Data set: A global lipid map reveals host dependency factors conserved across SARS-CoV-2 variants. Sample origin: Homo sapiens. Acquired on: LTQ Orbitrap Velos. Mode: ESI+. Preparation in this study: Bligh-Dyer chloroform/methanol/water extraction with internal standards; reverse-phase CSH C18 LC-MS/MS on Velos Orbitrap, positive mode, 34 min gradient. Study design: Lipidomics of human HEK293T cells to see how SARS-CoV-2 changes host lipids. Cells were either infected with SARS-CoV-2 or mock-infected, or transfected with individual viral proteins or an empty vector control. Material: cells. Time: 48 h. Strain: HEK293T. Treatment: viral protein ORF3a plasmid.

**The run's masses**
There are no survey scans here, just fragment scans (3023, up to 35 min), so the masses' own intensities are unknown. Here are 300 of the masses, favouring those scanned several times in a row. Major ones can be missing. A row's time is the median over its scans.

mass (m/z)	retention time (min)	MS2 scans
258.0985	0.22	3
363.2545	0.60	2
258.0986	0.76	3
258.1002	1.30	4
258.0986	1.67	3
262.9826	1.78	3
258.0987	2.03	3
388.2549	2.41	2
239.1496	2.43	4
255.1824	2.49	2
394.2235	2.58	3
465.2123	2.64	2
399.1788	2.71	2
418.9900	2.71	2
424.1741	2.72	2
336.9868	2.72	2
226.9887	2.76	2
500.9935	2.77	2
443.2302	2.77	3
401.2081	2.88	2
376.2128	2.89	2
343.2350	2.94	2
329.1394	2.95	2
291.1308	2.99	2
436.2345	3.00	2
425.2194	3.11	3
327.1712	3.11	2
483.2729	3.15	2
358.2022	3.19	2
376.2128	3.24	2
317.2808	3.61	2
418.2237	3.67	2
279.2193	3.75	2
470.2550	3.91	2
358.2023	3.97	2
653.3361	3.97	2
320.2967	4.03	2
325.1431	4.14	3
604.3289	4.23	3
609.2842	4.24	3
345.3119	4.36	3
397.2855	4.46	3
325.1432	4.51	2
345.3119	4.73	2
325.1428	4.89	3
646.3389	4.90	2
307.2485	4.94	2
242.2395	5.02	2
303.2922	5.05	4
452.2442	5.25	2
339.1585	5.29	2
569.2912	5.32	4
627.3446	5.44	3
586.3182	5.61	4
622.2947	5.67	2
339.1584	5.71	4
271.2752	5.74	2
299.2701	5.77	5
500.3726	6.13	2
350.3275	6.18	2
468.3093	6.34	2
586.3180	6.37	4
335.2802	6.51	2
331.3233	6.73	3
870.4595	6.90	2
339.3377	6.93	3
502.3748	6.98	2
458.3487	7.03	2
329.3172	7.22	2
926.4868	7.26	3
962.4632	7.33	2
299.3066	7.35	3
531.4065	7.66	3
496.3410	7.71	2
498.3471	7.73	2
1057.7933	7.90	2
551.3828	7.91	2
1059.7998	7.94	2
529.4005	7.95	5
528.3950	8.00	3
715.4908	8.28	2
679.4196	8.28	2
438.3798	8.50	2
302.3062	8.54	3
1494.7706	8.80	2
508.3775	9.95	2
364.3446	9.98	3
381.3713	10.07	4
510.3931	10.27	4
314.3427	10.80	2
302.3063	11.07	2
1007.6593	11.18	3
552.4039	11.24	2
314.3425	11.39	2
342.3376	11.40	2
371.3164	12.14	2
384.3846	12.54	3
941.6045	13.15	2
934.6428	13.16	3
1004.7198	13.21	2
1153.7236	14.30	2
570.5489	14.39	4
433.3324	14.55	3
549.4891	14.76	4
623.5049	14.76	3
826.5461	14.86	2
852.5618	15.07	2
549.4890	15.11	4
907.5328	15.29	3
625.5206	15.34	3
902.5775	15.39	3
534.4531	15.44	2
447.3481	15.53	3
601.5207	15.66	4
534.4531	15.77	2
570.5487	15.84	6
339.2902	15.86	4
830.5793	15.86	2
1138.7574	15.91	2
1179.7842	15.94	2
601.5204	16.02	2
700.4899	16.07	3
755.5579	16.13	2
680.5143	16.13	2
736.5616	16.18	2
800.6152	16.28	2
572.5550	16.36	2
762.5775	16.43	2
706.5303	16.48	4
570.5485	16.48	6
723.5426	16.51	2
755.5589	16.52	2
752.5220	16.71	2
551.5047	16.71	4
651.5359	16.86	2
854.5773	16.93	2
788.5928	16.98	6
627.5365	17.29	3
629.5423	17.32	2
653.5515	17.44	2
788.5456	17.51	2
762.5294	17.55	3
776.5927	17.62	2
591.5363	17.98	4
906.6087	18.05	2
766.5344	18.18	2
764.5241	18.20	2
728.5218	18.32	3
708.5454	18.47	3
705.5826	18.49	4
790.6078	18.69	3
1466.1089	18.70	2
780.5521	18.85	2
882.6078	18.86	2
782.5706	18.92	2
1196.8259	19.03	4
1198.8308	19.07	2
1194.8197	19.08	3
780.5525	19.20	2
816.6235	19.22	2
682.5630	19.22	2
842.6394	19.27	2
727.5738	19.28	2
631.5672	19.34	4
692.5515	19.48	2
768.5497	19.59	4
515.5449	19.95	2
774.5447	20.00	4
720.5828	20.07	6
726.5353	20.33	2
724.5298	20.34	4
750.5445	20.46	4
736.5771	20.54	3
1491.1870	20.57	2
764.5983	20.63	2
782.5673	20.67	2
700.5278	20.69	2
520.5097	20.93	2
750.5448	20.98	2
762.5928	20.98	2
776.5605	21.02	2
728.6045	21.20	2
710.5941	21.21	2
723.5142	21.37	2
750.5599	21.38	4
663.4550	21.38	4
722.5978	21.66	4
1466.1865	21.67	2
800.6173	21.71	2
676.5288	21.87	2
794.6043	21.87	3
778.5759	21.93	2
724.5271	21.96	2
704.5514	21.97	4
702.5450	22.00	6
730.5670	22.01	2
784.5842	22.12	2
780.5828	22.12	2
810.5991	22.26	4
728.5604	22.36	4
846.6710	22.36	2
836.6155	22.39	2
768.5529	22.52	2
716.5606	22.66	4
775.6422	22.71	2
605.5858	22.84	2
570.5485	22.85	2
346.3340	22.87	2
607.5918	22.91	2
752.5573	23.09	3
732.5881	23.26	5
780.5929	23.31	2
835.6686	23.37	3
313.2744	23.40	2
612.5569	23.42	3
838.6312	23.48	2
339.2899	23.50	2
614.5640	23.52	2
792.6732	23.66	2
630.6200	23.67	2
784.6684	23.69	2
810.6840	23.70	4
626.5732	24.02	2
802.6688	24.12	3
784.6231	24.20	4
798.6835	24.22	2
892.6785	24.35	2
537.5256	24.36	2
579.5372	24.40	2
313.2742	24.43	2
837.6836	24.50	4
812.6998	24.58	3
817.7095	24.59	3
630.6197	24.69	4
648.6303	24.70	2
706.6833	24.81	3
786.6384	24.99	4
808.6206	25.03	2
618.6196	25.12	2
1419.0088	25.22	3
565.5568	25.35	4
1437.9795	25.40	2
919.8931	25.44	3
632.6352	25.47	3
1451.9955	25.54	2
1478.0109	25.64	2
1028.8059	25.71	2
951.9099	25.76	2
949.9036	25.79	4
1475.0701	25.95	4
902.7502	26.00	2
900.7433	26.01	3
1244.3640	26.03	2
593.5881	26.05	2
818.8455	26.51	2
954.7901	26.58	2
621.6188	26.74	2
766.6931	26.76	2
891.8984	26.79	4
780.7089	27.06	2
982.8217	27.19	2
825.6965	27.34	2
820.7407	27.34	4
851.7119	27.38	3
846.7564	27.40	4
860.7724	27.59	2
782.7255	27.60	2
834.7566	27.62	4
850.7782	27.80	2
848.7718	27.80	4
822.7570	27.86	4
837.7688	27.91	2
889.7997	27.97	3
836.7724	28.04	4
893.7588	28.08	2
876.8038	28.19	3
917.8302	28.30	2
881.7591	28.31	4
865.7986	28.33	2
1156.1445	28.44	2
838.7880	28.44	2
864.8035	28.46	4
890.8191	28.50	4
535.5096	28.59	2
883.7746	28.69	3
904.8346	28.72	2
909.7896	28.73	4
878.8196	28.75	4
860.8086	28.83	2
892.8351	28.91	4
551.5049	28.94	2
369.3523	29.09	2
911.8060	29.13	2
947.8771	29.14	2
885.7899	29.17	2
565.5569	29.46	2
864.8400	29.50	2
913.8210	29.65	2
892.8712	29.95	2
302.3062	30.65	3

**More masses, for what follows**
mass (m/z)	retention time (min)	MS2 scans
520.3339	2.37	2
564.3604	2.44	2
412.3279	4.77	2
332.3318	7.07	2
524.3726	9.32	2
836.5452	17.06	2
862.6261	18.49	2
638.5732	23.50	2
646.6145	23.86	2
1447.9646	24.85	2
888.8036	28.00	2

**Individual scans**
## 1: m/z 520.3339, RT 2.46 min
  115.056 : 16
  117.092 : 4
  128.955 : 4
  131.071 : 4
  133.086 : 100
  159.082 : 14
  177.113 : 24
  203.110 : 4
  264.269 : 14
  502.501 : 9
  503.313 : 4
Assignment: Likely undecaethylene glycol, OCCOCCOCCOCCOCCOCCOCCOCCOCCOCCOCCO (C22H46O12, [M+NH4]+). Confidence 0.79. Likely class: Organooxygen compounds.
Ranked candidates for C22H46O12 [M+NH4]+:
- undecaethylene glycol, OCCOCCOCCOCCOCCOCCOCCOCCOCCOCCOCCO (79%)
- none of these (21%)
Fragment ions:
- 264.269 C18H34N+
- 177.113 C8H17O4+ (*CCOCCOCCOCCO)
- 133.086 C6H13O3+ (*CCOCCOCCO)
- 131.071 C6H11O3+
- 117.092 C6H13O2+

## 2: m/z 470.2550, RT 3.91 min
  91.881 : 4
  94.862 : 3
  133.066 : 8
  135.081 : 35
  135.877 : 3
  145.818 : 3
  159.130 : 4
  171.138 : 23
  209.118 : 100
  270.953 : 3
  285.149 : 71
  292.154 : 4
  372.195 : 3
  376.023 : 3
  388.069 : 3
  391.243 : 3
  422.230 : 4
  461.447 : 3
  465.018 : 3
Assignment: Likely CC(C)(c1ccc(OCC(O)CO)cc1)c1ccc(OCC(O)COc2ccccc2)cc1 (C27H32O6, [M+NH4]+). Confidence 0.78. Likely class: Benzene and substituted derivatives.
Ranked candidates for C27H32O6 [M+NH4]+:
- CC(C)(c1ccc(OCC(O)CO)cc1)c1ccc(OCC(O)COc2ccccc2)cc1 (78%)
- none of these (22%)
Fragment ions:
- 285.149 C18H21O3+
- 209.118 C12H17O3+ (*C(C)(C)c1ccc(OCC(O)CO)cc1)
- 171.138 C10H19O2+
- 135.081 C9H11O+
- 133.066 C9H9O+

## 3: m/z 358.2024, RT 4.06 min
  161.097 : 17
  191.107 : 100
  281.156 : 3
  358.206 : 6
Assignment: Likely Bisphenol A diglycidyl ether, CC(C)(c1ccc(OCC2CO2)cc1)c1ccc(OCC2CO2)cc1 (C21H24O4, [M+NH4]+). Confidence 0.89. Likely class: Benzene and substituted derivatives.
Ranked candidates for C21H24O4 [M+NH4]+:
- Bisphenol A diglycidyl ether, CC(C)(c1ccc(OCC2CO2)cc1)c1ccc(OCC2CO2)cc1 (89%)
- none of these (11%)
Fragment ions:
- 358.206 C21H28NO4+ (precursor)
- 191.107 C12H15O2+ (*C(C)(C)c1ccc(OCC2CO2)cc1)
- 161.097 C11H13O+

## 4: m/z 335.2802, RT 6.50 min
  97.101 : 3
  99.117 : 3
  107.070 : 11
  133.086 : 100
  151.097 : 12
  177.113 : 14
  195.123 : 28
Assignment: [M+H]+ of C18H38O5; a weak lead is 2-[2-[2-(2-decoxyethoxy)ethoxy]ethoxy]ethanol, CCCCCCCCCCOCCOCCOCCOCCO or something close to it. Confidence 0.63. Likely class: Organooxygen compounds.
Fragment ions:
- 195.123 C8H19O5+
- 151.097 C6H15O4+
- 107.070 C4H11O3+

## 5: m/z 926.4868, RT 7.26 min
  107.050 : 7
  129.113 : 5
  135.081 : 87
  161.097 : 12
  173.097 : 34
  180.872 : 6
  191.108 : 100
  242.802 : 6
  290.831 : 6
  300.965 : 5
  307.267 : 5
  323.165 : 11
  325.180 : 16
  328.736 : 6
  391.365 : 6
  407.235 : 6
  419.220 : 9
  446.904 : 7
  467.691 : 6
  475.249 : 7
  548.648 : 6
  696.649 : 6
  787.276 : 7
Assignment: [M+NH4]+ of C57H64O10; best candidate, uncertain: CC(C)(c1ccc(OCC(O)COc2ccc(C(C)(C)c3ccc(OCC4CO4)cc3)cc2)cc1)c1ccc(OCC(O)COc2ccc(C(C)(C)c3ccc(OCC4CO4)cc3)cc2)cc1. Confidence 0.61. Likely class: Benzene and substituted derivatives.
Ranked candidates for C57H64O10 [M+NH4]+:
- CC(C)(c1ccc(OCC(O)COc2ccc(C(C)(C)c3ccc(OCC4CO4)cc3)cc2)cc1)c1ccc(OCC(O)COc2ccc(C(C)(C)c3ccc(OCC4CO4)cc3)cc2)cc1 (61%)
- none of these (39%)
Fragment ions:
- 475.249 C30H35O5+
- 325.180 C21H25O3+
- 323.165 C21H23O3+
- 191.108 C12H15O2+
- 173.097 C12H13O+
- 161.097 C11H13O+
- 135.081 C9H11O+
- 107.050 C7H7O+

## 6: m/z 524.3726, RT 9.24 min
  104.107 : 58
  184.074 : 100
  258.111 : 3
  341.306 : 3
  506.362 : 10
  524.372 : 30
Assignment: LPC 18:0, C26H54NO7P, [M+H]+; lysophosphatidylcholine by its class-specific fragments.
Fragment ions:
- 524.372 C26H55NO7P+ (precursor)
- 506.362 C26H53NO6P+
- 184.074 C5H15NO4P+
- 104.107 C5H14NO+

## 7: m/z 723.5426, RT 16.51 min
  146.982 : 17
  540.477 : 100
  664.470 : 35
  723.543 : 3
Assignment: Lipid SM 34:2;O2 (C39H77N2O6P, [M+Na]+); chains and positions are not fixed. Confidence 0.98.
Fragment ions:
- 723.543 C39H77N2NaO6P+ (precursor)
- 664.470 C36H68NNaO6P+
- 540.477 C34H63NNaO2+
- 146.982 C2H5NaO4P+

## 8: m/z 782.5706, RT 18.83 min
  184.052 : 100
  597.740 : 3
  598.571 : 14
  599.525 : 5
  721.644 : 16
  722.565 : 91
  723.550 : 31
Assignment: Probably PC 36:4, C44H80NO8P, as [M+H]+. Confidence 0.77.
Fragment ions:
- 722.565 C43H79O6P+•

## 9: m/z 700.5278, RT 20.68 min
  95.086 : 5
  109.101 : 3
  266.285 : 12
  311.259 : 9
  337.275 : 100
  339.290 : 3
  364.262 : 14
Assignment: [M+H]+ of PE O-34:3, C39H74NO7P; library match, given at the level the spectrum supports. Compound class: ether phosphatidylethanolamine.
Fragment ions:
- 364.262 C18H39NO4P+
- 337.275 C21H37O3+
- 266.285 C18H36N+
- 109.101 C8H13+
- 95.086 C7H11+

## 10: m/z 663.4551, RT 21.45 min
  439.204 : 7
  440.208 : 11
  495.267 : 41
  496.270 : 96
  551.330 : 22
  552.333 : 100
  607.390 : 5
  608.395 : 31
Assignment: Likely Tris(2,4-di-tert-butylphenyl)phosphate, CC(C)(C)c1ccc(OP(=O)(Oc2ccc(C(C)(C)C)cc2C(C)(C)C)Oc2ccc(C(C)(C)C)cc2C(C)(C)C)c(C(C)(C)C)c1 (C42H63O4P, [M+H]+).

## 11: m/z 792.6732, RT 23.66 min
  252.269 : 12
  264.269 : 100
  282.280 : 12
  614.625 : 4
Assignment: Probably HexCer 42:2;O2, C48H91NO8, as [M+H-H2O]+. Confidence 0.82.
Fragment ions:
- 614.625 C42H80NO+
- 282.280 C18H36NO+
- 264.269 C18H34N+
- 252.269 C17H34N+

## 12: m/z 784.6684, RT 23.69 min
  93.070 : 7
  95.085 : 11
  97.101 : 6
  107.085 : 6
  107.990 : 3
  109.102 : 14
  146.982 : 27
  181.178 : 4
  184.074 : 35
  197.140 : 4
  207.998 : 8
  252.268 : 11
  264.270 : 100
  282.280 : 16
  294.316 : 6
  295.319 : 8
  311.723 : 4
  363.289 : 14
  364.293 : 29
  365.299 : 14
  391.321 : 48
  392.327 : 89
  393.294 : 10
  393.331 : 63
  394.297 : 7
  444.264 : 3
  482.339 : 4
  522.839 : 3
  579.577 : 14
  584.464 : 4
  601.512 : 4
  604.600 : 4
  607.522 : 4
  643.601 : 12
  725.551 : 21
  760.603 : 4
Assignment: Level 3: HexCer 18:1;O2/22:0 | C46H89NO8 | [M+H]+.
Fragment ions:
- 394.297 C23H40NO4+
- 391.321 C25H43O3+
- 294.316 C20H40N+
- 282.280 C18H36NO+
- 264.270 C18H34N+
- 109.102 C8H13+
- 107.085 C8H11+
- 97.101 C7H13+
- 95.085 C7H11+
- 93.070 C7H9+

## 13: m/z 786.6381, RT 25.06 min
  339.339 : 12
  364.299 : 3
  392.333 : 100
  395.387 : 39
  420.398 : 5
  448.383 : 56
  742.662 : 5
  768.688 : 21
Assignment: A weak lead: PE 40:0, C45H90NO8P, [M+H-H2O]+. Confidence 0.63.
Fragment ions:
- 392.333 C28H42N+

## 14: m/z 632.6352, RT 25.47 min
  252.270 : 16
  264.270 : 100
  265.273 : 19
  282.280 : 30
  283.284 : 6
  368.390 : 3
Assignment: ceramide; Cer 18:1;O2/24:0; C42H83NO3; [M+H-H2O]+.
Fragment ions:
- 282.280 C18H36NO+
- 264.270 C18H34N+
- 252.270 C17H34N+

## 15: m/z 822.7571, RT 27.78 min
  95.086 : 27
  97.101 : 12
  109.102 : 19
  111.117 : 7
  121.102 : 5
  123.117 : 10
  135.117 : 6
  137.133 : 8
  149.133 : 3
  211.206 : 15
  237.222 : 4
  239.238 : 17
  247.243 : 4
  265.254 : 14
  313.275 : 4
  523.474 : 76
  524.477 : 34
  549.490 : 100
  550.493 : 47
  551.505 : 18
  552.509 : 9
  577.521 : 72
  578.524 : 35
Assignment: triacylglycerol; TG 48:1; C51H96O6; [M+NH4]+.
Fragment ions:
- 577.521 C37H69O4+
- 551.505 C35H67O4+
- 549.490 C35H65O4+
- 523.474 C33H63O4+
- 265.254 C18H33O+
- 247.243 C18H31+
- 239.238 C16H31O+
- 211.206 C14H27O+
- 137.133 C10H17+
- 135.117 C10H15+
- 123.117 C9H15+
- 121.102 C9H13+
- 111.117 C8H15+
- 109.102 C8H13+
- 97.101 C7H13+
- 95.086 C7H11+

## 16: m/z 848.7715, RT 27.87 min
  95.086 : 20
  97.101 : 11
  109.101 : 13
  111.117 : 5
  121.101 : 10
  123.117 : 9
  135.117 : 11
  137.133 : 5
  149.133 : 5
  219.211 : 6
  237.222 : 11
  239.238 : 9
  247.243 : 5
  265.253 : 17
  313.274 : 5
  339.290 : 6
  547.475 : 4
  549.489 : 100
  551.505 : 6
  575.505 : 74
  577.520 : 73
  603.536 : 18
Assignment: [M+NH4]+ of TG 50:2, C53H98O6 (rule-based lipid annotation).
Fragment ions:
- 603.536 C39H71O4+
- 577.520 C37H69O4+
- 575.505 C37H67O4+
- 551.505 C35H67O4+
- 549.489 C35H65O4+
- 339.290 C21H39O3+
- 313.274 C19H37O3+
- 265.253 C18H33O+
- 247.243 C18H31+
- 239.238 C16H31O+
- 237.222 C16H29O+
- 219.211 C16H27+
- 149.133 C11H17+
- 137.133 C10H17+
- 135.117 C10H15+
- 123.117 C9H15+
- 121.101 C9H13+
- 111.117 C8H15+
- 109.101 C8H13+
- 97.101 C7H13+
- 95.086 C7H11+

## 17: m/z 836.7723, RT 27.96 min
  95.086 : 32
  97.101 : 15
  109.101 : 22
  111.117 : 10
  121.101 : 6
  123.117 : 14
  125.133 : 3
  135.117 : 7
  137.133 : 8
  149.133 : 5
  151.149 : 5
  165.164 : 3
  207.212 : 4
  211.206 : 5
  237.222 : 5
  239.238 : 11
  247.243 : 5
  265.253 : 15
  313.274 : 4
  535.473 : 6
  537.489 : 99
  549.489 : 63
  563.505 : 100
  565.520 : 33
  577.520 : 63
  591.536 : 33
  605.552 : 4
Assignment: Level 3: TG 49:1 | C52H98O6 | [M+NH4]+.
Fragment ions:
- 605.552 C39H73O4+
- 591.536 C38H71O4+
- 577.520 C37H69O4+
- 565.520 C36H69O4+
- 563.505 C36H67O4+
- 549.489 C35H65O4+
- 537.489 C34H65O4+
- 535.473 C34H63O4+
- 265.253 C18H33O+
- 247.243 C18H31+
- 239.238 C16H31O+
- 237.222 C16H29O+
- 211.206 C14H27O+
- 151.149 C11H19+
- 149.133 C11H17+
- 137.133 C10H17+
- 135.117 C10H15+
- 123.117 C9H15+
- 121.101 C9H13+
- 111.117 C8H15+
- 109.101 C8H13+
- 97.101 C7H13+
- 95.086 C7H11+

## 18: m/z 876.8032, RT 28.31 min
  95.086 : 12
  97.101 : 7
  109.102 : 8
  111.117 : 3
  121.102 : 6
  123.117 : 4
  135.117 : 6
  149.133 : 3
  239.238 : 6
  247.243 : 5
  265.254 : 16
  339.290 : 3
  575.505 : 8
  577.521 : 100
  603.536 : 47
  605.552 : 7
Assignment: Level 3: TG 52:2 | C55H102O6 | [M+NH4]+.
Fragment ions:
- 605.552 C39H73O4+
- 603.536 C39H71O4+
- 577.521 C37H69O4+
- 575.505 C37H67O4+
- 265.254 C18H33O+
- 247.243 C18H31+
- 239.238 C16H31O+
- 135.117 C10H15+
- 121.102 C9H13+
- 109.102 C8H13+
- 97.101 C7H13+
- 95.086 C7H11+

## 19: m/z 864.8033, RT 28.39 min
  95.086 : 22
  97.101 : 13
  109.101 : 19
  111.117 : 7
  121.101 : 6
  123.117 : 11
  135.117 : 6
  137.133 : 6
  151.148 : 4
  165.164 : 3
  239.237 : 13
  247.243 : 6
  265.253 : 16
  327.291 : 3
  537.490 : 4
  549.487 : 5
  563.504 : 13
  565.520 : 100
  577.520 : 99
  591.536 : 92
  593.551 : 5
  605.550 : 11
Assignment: [M+NH4]+ of TG 51:1, C54H102O6 (rule-based lipid annotation).
Fragment ions:
- 605.550 C39H73O4+
- 593.551 C38H73O4+
- 591.536 C38H71O4+
- 577.520 C37H69O4+
- 565.520 C36H69O4+
- 563.504 C36H67O4+
- 537.490 C34H65O4+
- 265.253 C18H33O+
- 247.243 C18H31+
- 239.237 C16H31O+
- 137.133 C10H17+
- 135.117 C10H15+
- 123.117 C9H15+
- 121.101 C9H13+
- 111.117 C8H15+
- 109.101 C8H13+
- 97.101 C7H13+
- 95.086 C7H11+

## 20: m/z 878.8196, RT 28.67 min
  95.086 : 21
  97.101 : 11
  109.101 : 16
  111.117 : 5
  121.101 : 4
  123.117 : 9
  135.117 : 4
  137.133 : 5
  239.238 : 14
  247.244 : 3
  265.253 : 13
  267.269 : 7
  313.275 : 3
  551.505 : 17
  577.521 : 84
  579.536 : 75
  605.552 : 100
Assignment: triacylglycerol; TG 52:1; C55H104O6; [M+NH4]+.
Fragment ions:
- 605.552 C39H73O4+
- 579.536 C37H71O4+
- 577.521 C37H69O4+
- 551.505 C35H67O4+
- 267.269 C18H35O+
- 265.253 C18H33O+
- 239.238 C16H31O+
- 137.133 C10H17+
- 135.117 C10H15+
- 123.117 C9H15+
- 111.117 C8H15+
- 109.101 C8H13+
- 97.101 C7H13+
- 95.086 C7H11+

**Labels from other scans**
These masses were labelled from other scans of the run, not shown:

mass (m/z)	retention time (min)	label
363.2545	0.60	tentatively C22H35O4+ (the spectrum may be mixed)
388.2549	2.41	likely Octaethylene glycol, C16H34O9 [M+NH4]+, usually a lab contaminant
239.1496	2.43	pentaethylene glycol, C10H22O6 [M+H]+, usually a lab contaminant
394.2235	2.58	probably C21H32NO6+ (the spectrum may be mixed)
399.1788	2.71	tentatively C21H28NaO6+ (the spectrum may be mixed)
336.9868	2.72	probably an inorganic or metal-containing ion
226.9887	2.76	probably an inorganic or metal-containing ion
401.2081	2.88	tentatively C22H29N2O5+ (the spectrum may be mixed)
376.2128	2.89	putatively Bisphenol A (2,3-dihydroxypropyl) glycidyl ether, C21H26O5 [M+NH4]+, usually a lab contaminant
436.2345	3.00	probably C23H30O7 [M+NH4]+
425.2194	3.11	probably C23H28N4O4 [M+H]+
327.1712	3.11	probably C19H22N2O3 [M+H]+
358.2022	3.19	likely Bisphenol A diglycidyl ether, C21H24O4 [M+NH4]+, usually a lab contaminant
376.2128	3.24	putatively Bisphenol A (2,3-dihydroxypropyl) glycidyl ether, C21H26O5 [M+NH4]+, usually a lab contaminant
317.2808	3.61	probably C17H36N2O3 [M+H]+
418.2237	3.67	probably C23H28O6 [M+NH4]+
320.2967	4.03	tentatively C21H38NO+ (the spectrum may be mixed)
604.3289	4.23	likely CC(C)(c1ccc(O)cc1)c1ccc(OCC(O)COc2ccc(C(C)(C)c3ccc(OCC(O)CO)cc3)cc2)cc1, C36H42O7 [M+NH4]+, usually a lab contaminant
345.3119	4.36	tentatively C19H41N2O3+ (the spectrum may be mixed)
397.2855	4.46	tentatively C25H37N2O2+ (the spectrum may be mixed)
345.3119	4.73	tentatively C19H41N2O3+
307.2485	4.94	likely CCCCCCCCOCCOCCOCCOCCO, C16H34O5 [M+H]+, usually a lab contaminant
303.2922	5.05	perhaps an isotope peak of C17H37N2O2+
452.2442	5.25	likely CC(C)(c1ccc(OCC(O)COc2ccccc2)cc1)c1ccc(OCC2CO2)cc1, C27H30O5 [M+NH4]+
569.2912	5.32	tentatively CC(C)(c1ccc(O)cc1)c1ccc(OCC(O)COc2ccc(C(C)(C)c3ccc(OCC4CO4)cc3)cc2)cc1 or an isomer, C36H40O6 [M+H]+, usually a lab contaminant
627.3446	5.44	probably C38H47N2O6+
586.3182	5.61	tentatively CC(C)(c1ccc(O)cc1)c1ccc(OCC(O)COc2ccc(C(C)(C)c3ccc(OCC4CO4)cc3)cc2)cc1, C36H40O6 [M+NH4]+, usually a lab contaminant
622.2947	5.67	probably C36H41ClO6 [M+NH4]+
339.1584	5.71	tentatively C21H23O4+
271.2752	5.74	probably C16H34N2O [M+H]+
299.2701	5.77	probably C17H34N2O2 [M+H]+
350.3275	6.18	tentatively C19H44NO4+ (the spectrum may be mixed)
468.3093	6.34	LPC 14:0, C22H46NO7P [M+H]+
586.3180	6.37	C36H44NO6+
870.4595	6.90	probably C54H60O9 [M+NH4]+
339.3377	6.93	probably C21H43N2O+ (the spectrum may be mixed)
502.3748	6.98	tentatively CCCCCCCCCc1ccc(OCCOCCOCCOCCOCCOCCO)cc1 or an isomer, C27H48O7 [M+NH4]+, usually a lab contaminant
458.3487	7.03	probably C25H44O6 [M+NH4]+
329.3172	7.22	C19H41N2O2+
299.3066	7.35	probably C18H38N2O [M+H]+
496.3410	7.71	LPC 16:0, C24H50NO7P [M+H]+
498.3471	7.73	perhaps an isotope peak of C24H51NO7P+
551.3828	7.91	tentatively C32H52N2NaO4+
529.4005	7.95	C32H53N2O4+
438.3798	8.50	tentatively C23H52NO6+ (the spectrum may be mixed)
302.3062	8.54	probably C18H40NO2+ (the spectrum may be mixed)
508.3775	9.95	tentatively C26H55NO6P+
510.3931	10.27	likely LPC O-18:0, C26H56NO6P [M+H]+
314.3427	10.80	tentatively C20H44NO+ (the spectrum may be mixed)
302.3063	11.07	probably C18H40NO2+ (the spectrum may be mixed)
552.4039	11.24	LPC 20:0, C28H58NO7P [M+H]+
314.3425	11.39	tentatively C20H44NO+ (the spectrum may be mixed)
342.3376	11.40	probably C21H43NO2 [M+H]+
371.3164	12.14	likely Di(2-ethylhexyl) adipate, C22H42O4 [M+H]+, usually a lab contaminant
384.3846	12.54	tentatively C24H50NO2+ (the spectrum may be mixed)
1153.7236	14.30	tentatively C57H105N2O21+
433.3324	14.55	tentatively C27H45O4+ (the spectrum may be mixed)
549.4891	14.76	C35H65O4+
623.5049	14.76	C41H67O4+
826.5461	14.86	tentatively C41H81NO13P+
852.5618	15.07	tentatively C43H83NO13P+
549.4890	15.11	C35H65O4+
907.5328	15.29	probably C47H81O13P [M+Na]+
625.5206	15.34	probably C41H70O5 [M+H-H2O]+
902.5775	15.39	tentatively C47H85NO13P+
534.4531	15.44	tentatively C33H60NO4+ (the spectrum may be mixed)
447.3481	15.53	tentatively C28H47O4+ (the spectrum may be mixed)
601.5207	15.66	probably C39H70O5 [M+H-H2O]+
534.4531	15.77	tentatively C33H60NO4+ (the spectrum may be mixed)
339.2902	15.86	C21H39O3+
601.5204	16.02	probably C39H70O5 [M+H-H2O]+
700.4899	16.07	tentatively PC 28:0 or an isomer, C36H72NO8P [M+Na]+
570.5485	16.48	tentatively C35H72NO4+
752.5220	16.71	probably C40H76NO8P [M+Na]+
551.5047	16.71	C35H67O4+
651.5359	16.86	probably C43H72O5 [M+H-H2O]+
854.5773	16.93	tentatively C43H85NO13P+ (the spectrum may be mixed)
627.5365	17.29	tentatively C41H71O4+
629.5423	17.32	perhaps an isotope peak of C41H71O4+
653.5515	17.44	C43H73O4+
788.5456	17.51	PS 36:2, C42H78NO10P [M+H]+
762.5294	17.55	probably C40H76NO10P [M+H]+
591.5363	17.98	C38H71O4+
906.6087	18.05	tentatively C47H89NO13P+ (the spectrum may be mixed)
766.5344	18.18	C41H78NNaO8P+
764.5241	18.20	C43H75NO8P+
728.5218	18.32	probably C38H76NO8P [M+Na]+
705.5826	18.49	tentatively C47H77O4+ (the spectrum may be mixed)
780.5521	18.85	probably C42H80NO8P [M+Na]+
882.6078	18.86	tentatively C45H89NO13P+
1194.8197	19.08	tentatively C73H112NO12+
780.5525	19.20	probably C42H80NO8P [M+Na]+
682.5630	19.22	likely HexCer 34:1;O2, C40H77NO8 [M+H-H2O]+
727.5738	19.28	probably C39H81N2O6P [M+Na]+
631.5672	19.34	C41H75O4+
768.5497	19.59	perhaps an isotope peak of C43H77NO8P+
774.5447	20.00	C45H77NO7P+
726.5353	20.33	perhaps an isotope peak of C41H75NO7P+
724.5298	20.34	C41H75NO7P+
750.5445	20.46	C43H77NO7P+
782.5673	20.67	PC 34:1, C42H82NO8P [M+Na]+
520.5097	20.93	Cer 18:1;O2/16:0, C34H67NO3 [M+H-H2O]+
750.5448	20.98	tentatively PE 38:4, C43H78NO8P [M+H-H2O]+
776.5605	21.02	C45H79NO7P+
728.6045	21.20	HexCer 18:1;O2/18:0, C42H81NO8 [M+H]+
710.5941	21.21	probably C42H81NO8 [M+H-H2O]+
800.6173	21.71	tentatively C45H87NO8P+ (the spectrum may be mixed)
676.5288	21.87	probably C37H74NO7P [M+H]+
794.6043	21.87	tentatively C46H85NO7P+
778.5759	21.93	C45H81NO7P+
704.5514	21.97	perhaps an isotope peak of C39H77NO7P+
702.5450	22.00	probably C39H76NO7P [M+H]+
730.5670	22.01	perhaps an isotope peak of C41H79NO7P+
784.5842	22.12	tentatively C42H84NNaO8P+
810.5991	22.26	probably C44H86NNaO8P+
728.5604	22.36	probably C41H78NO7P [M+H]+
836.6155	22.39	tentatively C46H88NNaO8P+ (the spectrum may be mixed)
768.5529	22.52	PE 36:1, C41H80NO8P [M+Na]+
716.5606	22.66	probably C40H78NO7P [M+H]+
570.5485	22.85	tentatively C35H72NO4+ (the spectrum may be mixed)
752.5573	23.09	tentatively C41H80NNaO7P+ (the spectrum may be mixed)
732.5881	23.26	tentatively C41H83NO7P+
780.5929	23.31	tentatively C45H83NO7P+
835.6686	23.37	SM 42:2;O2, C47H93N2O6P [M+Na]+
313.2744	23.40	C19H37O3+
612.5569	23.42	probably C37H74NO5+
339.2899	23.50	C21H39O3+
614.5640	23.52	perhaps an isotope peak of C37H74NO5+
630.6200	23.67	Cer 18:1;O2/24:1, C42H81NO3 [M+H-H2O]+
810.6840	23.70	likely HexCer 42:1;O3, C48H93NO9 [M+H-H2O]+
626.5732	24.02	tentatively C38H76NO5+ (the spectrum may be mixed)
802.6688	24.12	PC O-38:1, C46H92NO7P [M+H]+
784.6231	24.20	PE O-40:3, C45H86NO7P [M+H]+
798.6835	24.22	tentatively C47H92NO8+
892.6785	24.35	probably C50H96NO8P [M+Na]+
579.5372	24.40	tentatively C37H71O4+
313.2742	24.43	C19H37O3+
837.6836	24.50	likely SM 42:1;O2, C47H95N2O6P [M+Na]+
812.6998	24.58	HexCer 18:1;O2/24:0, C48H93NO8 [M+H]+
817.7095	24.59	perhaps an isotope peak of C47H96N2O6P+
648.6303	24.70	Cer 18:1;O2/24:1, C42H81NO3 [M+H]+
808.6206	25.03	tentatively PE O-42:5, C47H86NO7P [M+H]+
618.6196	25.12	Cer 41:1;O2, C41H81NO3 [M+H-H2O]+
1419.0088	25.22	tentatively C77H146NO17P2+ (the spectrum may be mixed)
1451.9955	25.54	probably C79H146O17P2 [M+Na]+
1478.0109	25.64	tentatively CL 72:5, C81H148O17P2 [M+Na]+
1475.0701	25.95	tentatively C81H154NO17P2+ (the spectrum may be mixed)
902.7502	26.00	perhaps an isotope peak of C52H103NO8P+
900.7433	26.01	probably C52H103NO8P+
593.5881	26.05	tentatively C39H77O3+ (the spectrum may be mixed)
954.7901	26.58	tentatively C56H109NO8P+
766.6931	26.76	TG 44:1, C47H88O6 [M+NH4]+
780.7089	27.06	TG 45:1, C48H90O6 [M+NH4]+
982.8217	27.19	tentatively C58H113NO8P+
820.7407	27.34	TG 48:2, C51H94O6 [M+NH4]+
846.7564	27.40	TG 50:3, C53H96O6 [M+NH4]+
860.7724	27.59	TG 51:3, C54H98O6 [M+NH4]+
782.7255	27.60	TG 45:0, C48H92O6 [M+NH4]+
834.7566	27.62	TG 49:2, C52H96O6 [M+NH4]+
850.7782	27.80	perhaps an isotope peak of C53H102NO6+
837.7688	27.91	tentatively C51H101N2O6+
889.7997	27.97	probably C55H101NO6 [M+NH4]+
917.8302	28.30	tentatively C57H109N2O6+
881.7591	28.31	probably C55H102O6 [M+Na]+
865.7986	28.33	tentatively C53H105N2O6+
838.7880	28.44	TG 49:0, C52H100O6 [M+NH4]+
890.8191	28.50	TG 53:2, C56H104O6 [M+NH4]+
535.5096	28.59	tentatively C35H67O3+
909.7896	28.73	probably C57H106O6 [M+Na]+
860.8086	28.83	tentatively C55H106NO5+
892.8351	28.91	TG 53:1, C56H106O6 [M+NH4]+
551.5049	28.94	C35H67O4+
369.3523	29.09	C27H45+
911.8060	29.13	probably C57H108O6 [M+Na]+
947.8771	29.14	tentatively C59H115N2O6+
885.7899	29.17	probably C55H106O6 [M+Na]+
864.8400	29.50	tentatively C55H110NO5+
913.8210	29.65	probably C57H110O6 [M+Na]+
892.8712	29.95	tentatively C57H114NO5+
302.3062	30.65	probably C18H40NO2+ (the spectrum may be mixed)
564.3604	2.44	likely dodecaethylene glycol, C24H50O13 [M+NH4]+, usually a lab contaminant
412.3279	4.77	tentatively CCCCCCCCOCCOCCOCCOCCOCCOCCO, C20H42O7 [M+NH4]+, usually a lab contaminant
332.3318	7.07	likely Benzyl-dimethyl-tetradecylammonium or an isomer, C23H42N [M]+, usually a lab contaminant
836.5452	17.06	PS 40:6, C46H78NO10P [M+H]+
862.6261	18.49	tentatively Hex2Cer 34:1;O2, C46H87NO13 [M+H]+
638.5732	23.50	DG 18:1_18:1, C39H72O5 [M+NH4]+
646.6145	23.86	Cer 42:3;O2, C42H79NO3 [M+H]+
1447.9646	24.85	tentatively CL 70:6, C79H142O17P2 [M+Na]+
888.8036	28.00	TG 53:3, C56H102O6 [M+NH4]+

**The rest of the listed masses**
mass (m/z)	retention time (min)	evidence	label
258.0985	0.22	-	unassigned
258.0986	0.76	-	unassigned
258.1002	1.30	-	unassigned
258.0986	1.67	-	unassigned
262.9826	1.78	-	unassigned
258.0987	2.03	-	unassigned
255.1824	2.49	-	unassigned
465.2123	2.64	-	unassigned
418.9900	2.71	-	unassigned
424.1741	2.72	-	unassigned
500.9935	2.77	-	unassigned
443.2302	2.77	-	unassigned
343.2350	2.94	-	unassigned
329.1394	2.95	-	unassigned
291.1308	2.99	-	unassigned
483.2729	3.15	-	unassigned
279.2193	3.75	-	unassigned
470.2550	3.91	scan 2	likely CC(C)(c1ccc(OCC(O)CO)cc1)c1ccc(OCC(O)COc2ccccc2)cc1, C27H32O6 [M+NH4]+
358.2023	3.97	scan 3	likely Bisphenol A diglycidyl ether, C21H24O4 [M+NH4]+, usually a lab contaminant
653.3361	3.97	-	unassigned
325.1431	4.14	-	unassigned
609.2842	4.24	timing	probably [M+Na]+ of the molecule that gives 604.3289 (C36H42O7), usually a lab contaminant
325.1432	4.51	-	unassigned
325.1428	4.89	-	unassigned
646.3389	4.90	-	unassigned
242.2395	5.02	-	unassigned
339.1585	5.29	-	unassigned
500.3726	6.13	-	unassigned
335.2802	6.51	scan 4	tentatively 2-[2-[2-(2-decoxyethoxy)ethoxy]ethoxy]ethanol or an isomer, C18H38O5 [M+H]+, usually a lab contaminant
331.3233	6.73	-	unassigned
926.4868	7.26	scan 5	tentatively CC(C)(c1ccc(OCC(O)COc2ccc(C(C)(C)c3ccc(OCC4CO4)cc3)cc2)cc1)c1ccc(OCC(O)COc2ccc(C(C)(C)c3ccc(OCC4CO4)cc3)cc2)cc1, C57H64O10 [M+NH4]+, usually a lab contaminant
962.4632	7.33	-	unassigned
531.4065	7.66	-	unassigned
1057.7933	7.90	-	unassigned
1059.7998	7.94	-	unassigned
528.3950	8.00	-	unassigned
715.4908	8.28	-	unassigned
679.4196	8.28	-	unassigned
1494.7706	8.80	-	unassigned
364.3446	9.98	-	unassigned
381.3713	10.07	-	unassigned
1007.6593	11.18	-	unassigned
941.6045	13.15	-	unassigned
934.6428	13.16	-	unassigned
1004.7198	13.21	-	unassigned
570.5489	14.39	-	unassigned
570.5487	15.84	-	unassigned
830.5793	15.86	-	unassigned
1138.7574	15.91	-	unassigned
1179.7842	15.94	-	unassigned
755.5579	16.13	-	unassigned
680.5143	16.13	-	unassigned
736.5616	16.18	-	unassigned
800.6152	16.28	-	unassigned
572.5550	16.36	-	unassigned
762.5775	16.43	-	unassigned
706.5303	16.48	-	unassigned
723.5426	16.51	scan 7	SM 34:2;O2, C39H77N2O6P [M+Na]+
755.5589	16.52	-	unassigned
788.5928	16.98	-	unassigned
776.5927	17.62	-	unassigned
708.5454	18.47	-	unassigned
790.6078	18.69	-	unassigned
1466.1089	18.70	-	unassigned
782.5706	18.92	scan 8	likely PC 36:4, C44H80NO8P [M+H]+
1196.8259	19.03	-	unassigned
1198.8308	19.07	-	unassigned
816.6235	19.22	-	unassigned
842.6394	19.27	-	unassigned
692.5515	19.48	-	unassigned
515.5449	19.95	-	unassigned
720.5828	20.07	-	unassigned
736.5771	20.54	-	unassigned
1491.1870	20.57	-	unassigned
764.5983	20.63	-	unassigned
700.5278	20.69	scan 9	putatively PE O-34:3, C39H74NO7P [M+H]+
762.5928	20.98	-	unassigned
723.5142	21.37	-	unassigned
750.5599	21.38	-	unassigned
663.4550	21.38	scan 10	likely Tris(2,4-di-tert-butylphenyl)phosphate, C42H63O4P [M+H]+, usually a lab contaminant
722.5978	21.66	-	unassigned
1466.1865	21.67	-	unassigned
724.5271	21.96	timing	probably [M+Na]+ of the molecule that gives 702.5450 (C39H76NO7P)
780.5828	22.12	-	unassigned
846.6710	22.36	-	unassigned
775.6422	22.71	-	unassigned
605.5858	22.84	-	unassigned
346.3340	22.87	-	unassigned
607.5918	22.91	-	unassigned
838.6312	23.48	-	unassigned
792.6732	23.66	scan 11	likely HexCer 42:2;O2, C48H91NO8 [M+H-H2O]+
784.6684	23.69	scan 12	HexCer 18:1;O2/22:0, C46H89NO8 [M+H]+
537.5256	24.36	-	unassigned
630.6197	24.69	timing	probably [M+H-H2O]+ of the molecule that gives 648.6303 (Cer 18:1;O2/24:1)
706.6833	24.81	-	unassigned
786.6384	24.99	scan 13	tentatively PE 40:0, C45H90NO8P [M+H-H2O]+
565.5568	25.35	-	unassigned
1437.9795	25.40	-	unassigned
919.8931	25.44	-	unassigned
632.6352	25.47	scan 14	Cer 18:1;O2/24:0, C42H83NO3 [M+H-H2O]+
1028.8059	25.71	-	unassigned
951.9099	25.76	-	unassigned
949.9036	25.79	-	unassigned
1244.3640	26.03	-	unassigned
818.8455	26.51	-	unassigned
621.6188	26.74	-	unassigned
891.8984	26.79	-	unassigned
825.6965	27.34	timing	probably [M+Na]+ of the molecule that gives 820.7407 (TG 48:2)
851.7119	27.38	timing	probably [M+Na]+ of the molecule that gives 846.7564 (TG 50:3)
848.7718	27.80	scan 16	TG 50:2, C53H98O6 [M+NH4]+
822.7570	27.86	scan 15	TG 48:1, C51H96O6 [M+NH4]+
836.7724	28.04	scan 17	TG 49:1, C52H98O6 [M+NH4]+
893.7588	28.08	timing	probably [M+Na]+ of the molecule that gives 888.8036 (TG 53:3)
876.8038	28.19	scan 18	TG 52:2, C55H102O6 [M+NH4]+
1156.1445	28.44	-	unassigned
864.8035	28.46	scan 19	TG 51:1, C54H102O6 [M+NH4]+
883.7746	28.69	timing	probably [M+Na]+ of the molecule that gives 878.8196 (TG 52:1)
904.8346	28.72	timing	probably [M+NH4]+ of the molecule that gives 909.7896 (C57H106O6)
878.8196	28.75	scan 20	TG 52:1, C55H104O6 [M+NH4]+
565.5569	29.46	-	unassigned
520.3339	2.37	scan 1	likely undecaethylene glycol, C22H46O12 [M+NH4]+, usually a lab contaminant
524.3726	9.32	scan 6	LPC 18:0, C26H54NO7P [M+H]+

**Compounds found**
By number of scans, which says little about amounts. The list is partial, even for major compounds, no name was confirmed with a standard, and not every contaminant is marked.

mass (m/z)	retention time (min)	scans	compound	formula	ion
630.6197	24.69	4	Cer 18:1;O2/24:1	C42H81NO3	probably [M+H-H2O]+
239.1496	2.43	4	pentaethylene glycol, usually a lab contaminant	C10H22O6	[M+H]+
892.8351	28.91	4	TG 53:1	C56H106O6	[M+NH4]+
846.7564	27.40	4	TG 50:3	C53H96O6	[M+NH4]+
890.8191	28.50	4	TG 53:2	C56H104O6	[M+NH4]+
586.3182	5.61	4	tentatively CC(C)(c1ccc(O)cc1)c1ccc(OCC(O)COc2ccc(C(C)(C)c3ccc(OCC4CO4)cc3)cc2)cc1, usually a lab contaminant	C36H40O6	[M+NH4]+
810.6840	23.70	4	likely HexCer 42:1;O3	C48H93NO9	[M+H-H2O]+
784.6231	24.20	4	PE O-40:3	C45H86NO7P	[M+H]+
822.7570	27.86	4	TG 48:1	C51H96O6	[M+NH4]+
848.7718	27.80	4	TG 50:2	C53H98O6	[M+NH4]+
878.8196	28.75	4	TG 52:1	C55H104O6	[M+NH4]+
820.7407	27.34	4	TG 48:2	C51H94O6	[M+NH4]+
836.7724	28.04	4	TG 49:1	C52H98O6	[M+NH4]+
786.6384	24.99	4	tentatively PE 40:0	C45H90NO8P	[M+H-H2O]+
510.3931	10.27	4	likely LPC O-18:0	C26H56NO6P	[M+H]+
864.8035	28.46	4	TG 51:1	C54H102O6	[M+NH4]+
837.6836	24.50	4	likely SM 42:1;O2	C47H95N2O6P	[M+Na]+
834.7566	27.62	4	TG 49:2	C52H96O6	[M+NH4]+
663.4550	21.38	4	likely Tris(2,4-di-tert-butylphenyl)phosphate, usually a lab contaminant	C42H63O4P	[M+H]+
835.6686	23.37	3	SM 42:2;O2	C47H93N2O6P	[M+Na]+
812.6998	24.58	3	HexCer 18:1;O2/24:0	C48H93NO8	[M+H]+
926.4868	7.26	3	tentatively CC(C)(c1ccc(OCC(O)COc2ccc(C(C)(C)c3ccc(OCC4CO4)cc3)cc2)cc1)c1ccc(OCC(O)COc2ccc(C(C)(C)c3ccc(OCC4CO4)cc3)cc2)cc1, usually a lab contaminant	C57H64O10	[M+NH4]+
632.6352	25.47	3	Cer 18:1;O2/24:0	C42H83NO3	[M+H-H2O]+
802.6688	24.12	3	PC O-38:1	C46H92NO7P	[M+H]+
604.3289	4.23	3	likely CC(C)(c1ccc(O)cc1)c1ccc(OCC(O)COc2ccc(C(C)(C)c3ccc(OCC(O)CO)cc3)cc2)cc1, usually a lab contaminant	C36H42O7	[M+NH4]+
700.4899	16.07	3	tentatively PC 28:0 or an isomer	C36H72NO8P	[M+Na]+
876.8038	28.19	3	TG 52:2	C55H102O6	[M+NH4]+
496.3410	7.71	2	LPC 16:0	C24H50NO7P	[M+H]+
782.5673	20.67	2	PC 34:1	C42H82NO8P	[M+Na]+
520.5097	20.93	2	Cer 18:1;O2/16:0	C34H67NO3	[M+H-H2O]+
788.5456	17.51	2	PS 36:2	C42H78NO10P	[M+H]+
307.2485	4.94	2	likely CCCCCCCCOCCOCCOCCOCCO, usually a lab contaminant	C16H34O5	[M+H]+
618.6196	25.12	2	Cer 41:1;O2	C41H81NO3	[M+H-H2O]+
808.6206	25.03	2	tentatively PE O-42:5	C47H86NO7P	[M+H]+
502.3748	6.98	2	tentatively CCCCCCCCCc1ccc(OCCOCCOCCOCCOCCOCCO)cc1 or an isomer, usually a lab contaminant	C27H48O7	[M+NH4]+
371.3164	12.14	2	likely Di(2-ethylhexyl) adipate, usually a lab contaminant	C22H42O4	[M+H]+
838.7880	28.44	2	TG 49:0	C52H100O6	[M+NH4]+
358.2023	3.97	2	likely Bisphenol A diglycidyl ether, usually a lab contaminant	C21H24O4	[M+NH4]+
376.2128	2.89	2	putatively Bisphenol A (2,3-dihydroxypropyl) glycidyl ether, usually a lab contaminant	C21H26O5	[M+NH4]+
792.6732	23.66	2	likely HexCer 42:2;O2	C48H91NO8	[M+H-H2O]+
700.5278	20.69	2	putatively PE O-34:3	C39H74NO7P	[M+H]+
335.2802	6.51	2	tentatively 2-[2-[2-(2-decoxyethoxy)ethoxy]ethoxy]ethanol or an isomer, usually a lab contaminant	C18H38O5	[M+H]+
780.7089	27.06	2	TG 45:1	C48H90O6	[M+NH4]+
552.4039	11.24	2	LPC 20:0	C28H58NO7P	[M+H]+
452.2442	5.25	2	likely CC(C)(c1ccc(OCC(O)COc2ccccc2)cc1)c1ccc(OCC2CO2)cc1	C27H30O5	[M+NH4]+
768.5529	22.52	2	PE 36:1	C41H80NO8P	[M+Na]+
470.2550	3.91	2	likely CC(C)(c1ccc(OCC(O)CO)cc1)c1ccc(OCC(O)COc2ccccc2)cc1	C27H32O6	[M+NH4]+
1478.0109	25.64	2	tentatively CL 72:5	C81H148O17P2	[M+Na]+
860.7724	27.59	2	TG 51:3	C54H98O6	[M+NH4]+
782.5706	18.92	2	likely PC 36:4	C44H80NO8P	[M+H]+
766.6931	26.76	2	TG 44:1	C47H88O6	[M+NH4]+
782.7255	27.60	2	TG 45:0	C48H92O6	[M+NH4]+
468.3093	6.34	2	LPC 14:0	C22H46NO7P	[M+H]+
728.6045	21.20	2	HexCer 18:1;O2/18:0	C42H81NO8	[M+H]+
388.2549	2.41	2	likely Octaethylene glycol, usually a lab contaminant	C16H34O9	[M+NH4]+
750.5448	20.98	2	tentatively PE 38:4	C43H78NO8P	[M+H-H2O]+
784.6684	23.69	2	HexCer 18:1;O2/22:0	C46H89NO8	[M+H]+
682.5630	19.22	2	likely HexCer 34:1;O2	C40H77NO8	[M+H-H2O]+
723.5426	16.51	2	SM 34:2;O2	C39H77N2O6P	[M+Na]+
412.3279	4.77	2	tentatively CCCCCCCCOCCOCCOCCOCCOCCOCCO, usually a lab contaminant	C20H42O7	[M+NH4]+
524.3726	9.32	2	LPC 18:0	C26H54NO7P	[M+H]+
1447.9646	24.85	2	tentatively CL 70:6	C79H142O17P2	[M+Na]+
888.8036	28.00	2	TG 53:3	C56H102O6	[M+NH4]+
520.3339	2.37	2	likely undecaethylene glycol, usually a lab contaminant	C22H46O12	[M+NH4]+
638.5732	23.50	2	DG 18:1_18:1	C39H72O5	[M+NH4]+
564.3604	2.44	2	likely dodecaethylene glycol, usually a lab contaminant	C24H50O13	[M+NH4]+
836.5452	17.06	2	PS 40:6	C46H78NO10P	[M+H]+
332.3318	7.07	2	likely Benzyl-dimethyl-tetradecylammonium or an isomer, usually a lab contaminant	C23H42N	[M]+
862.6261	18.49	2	tentatively Hex2Cer 34:1;O2	C46H87NO13	[M+H]+
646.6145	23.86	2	Cer 42:3;O2	C42H79NO3	[M+H]+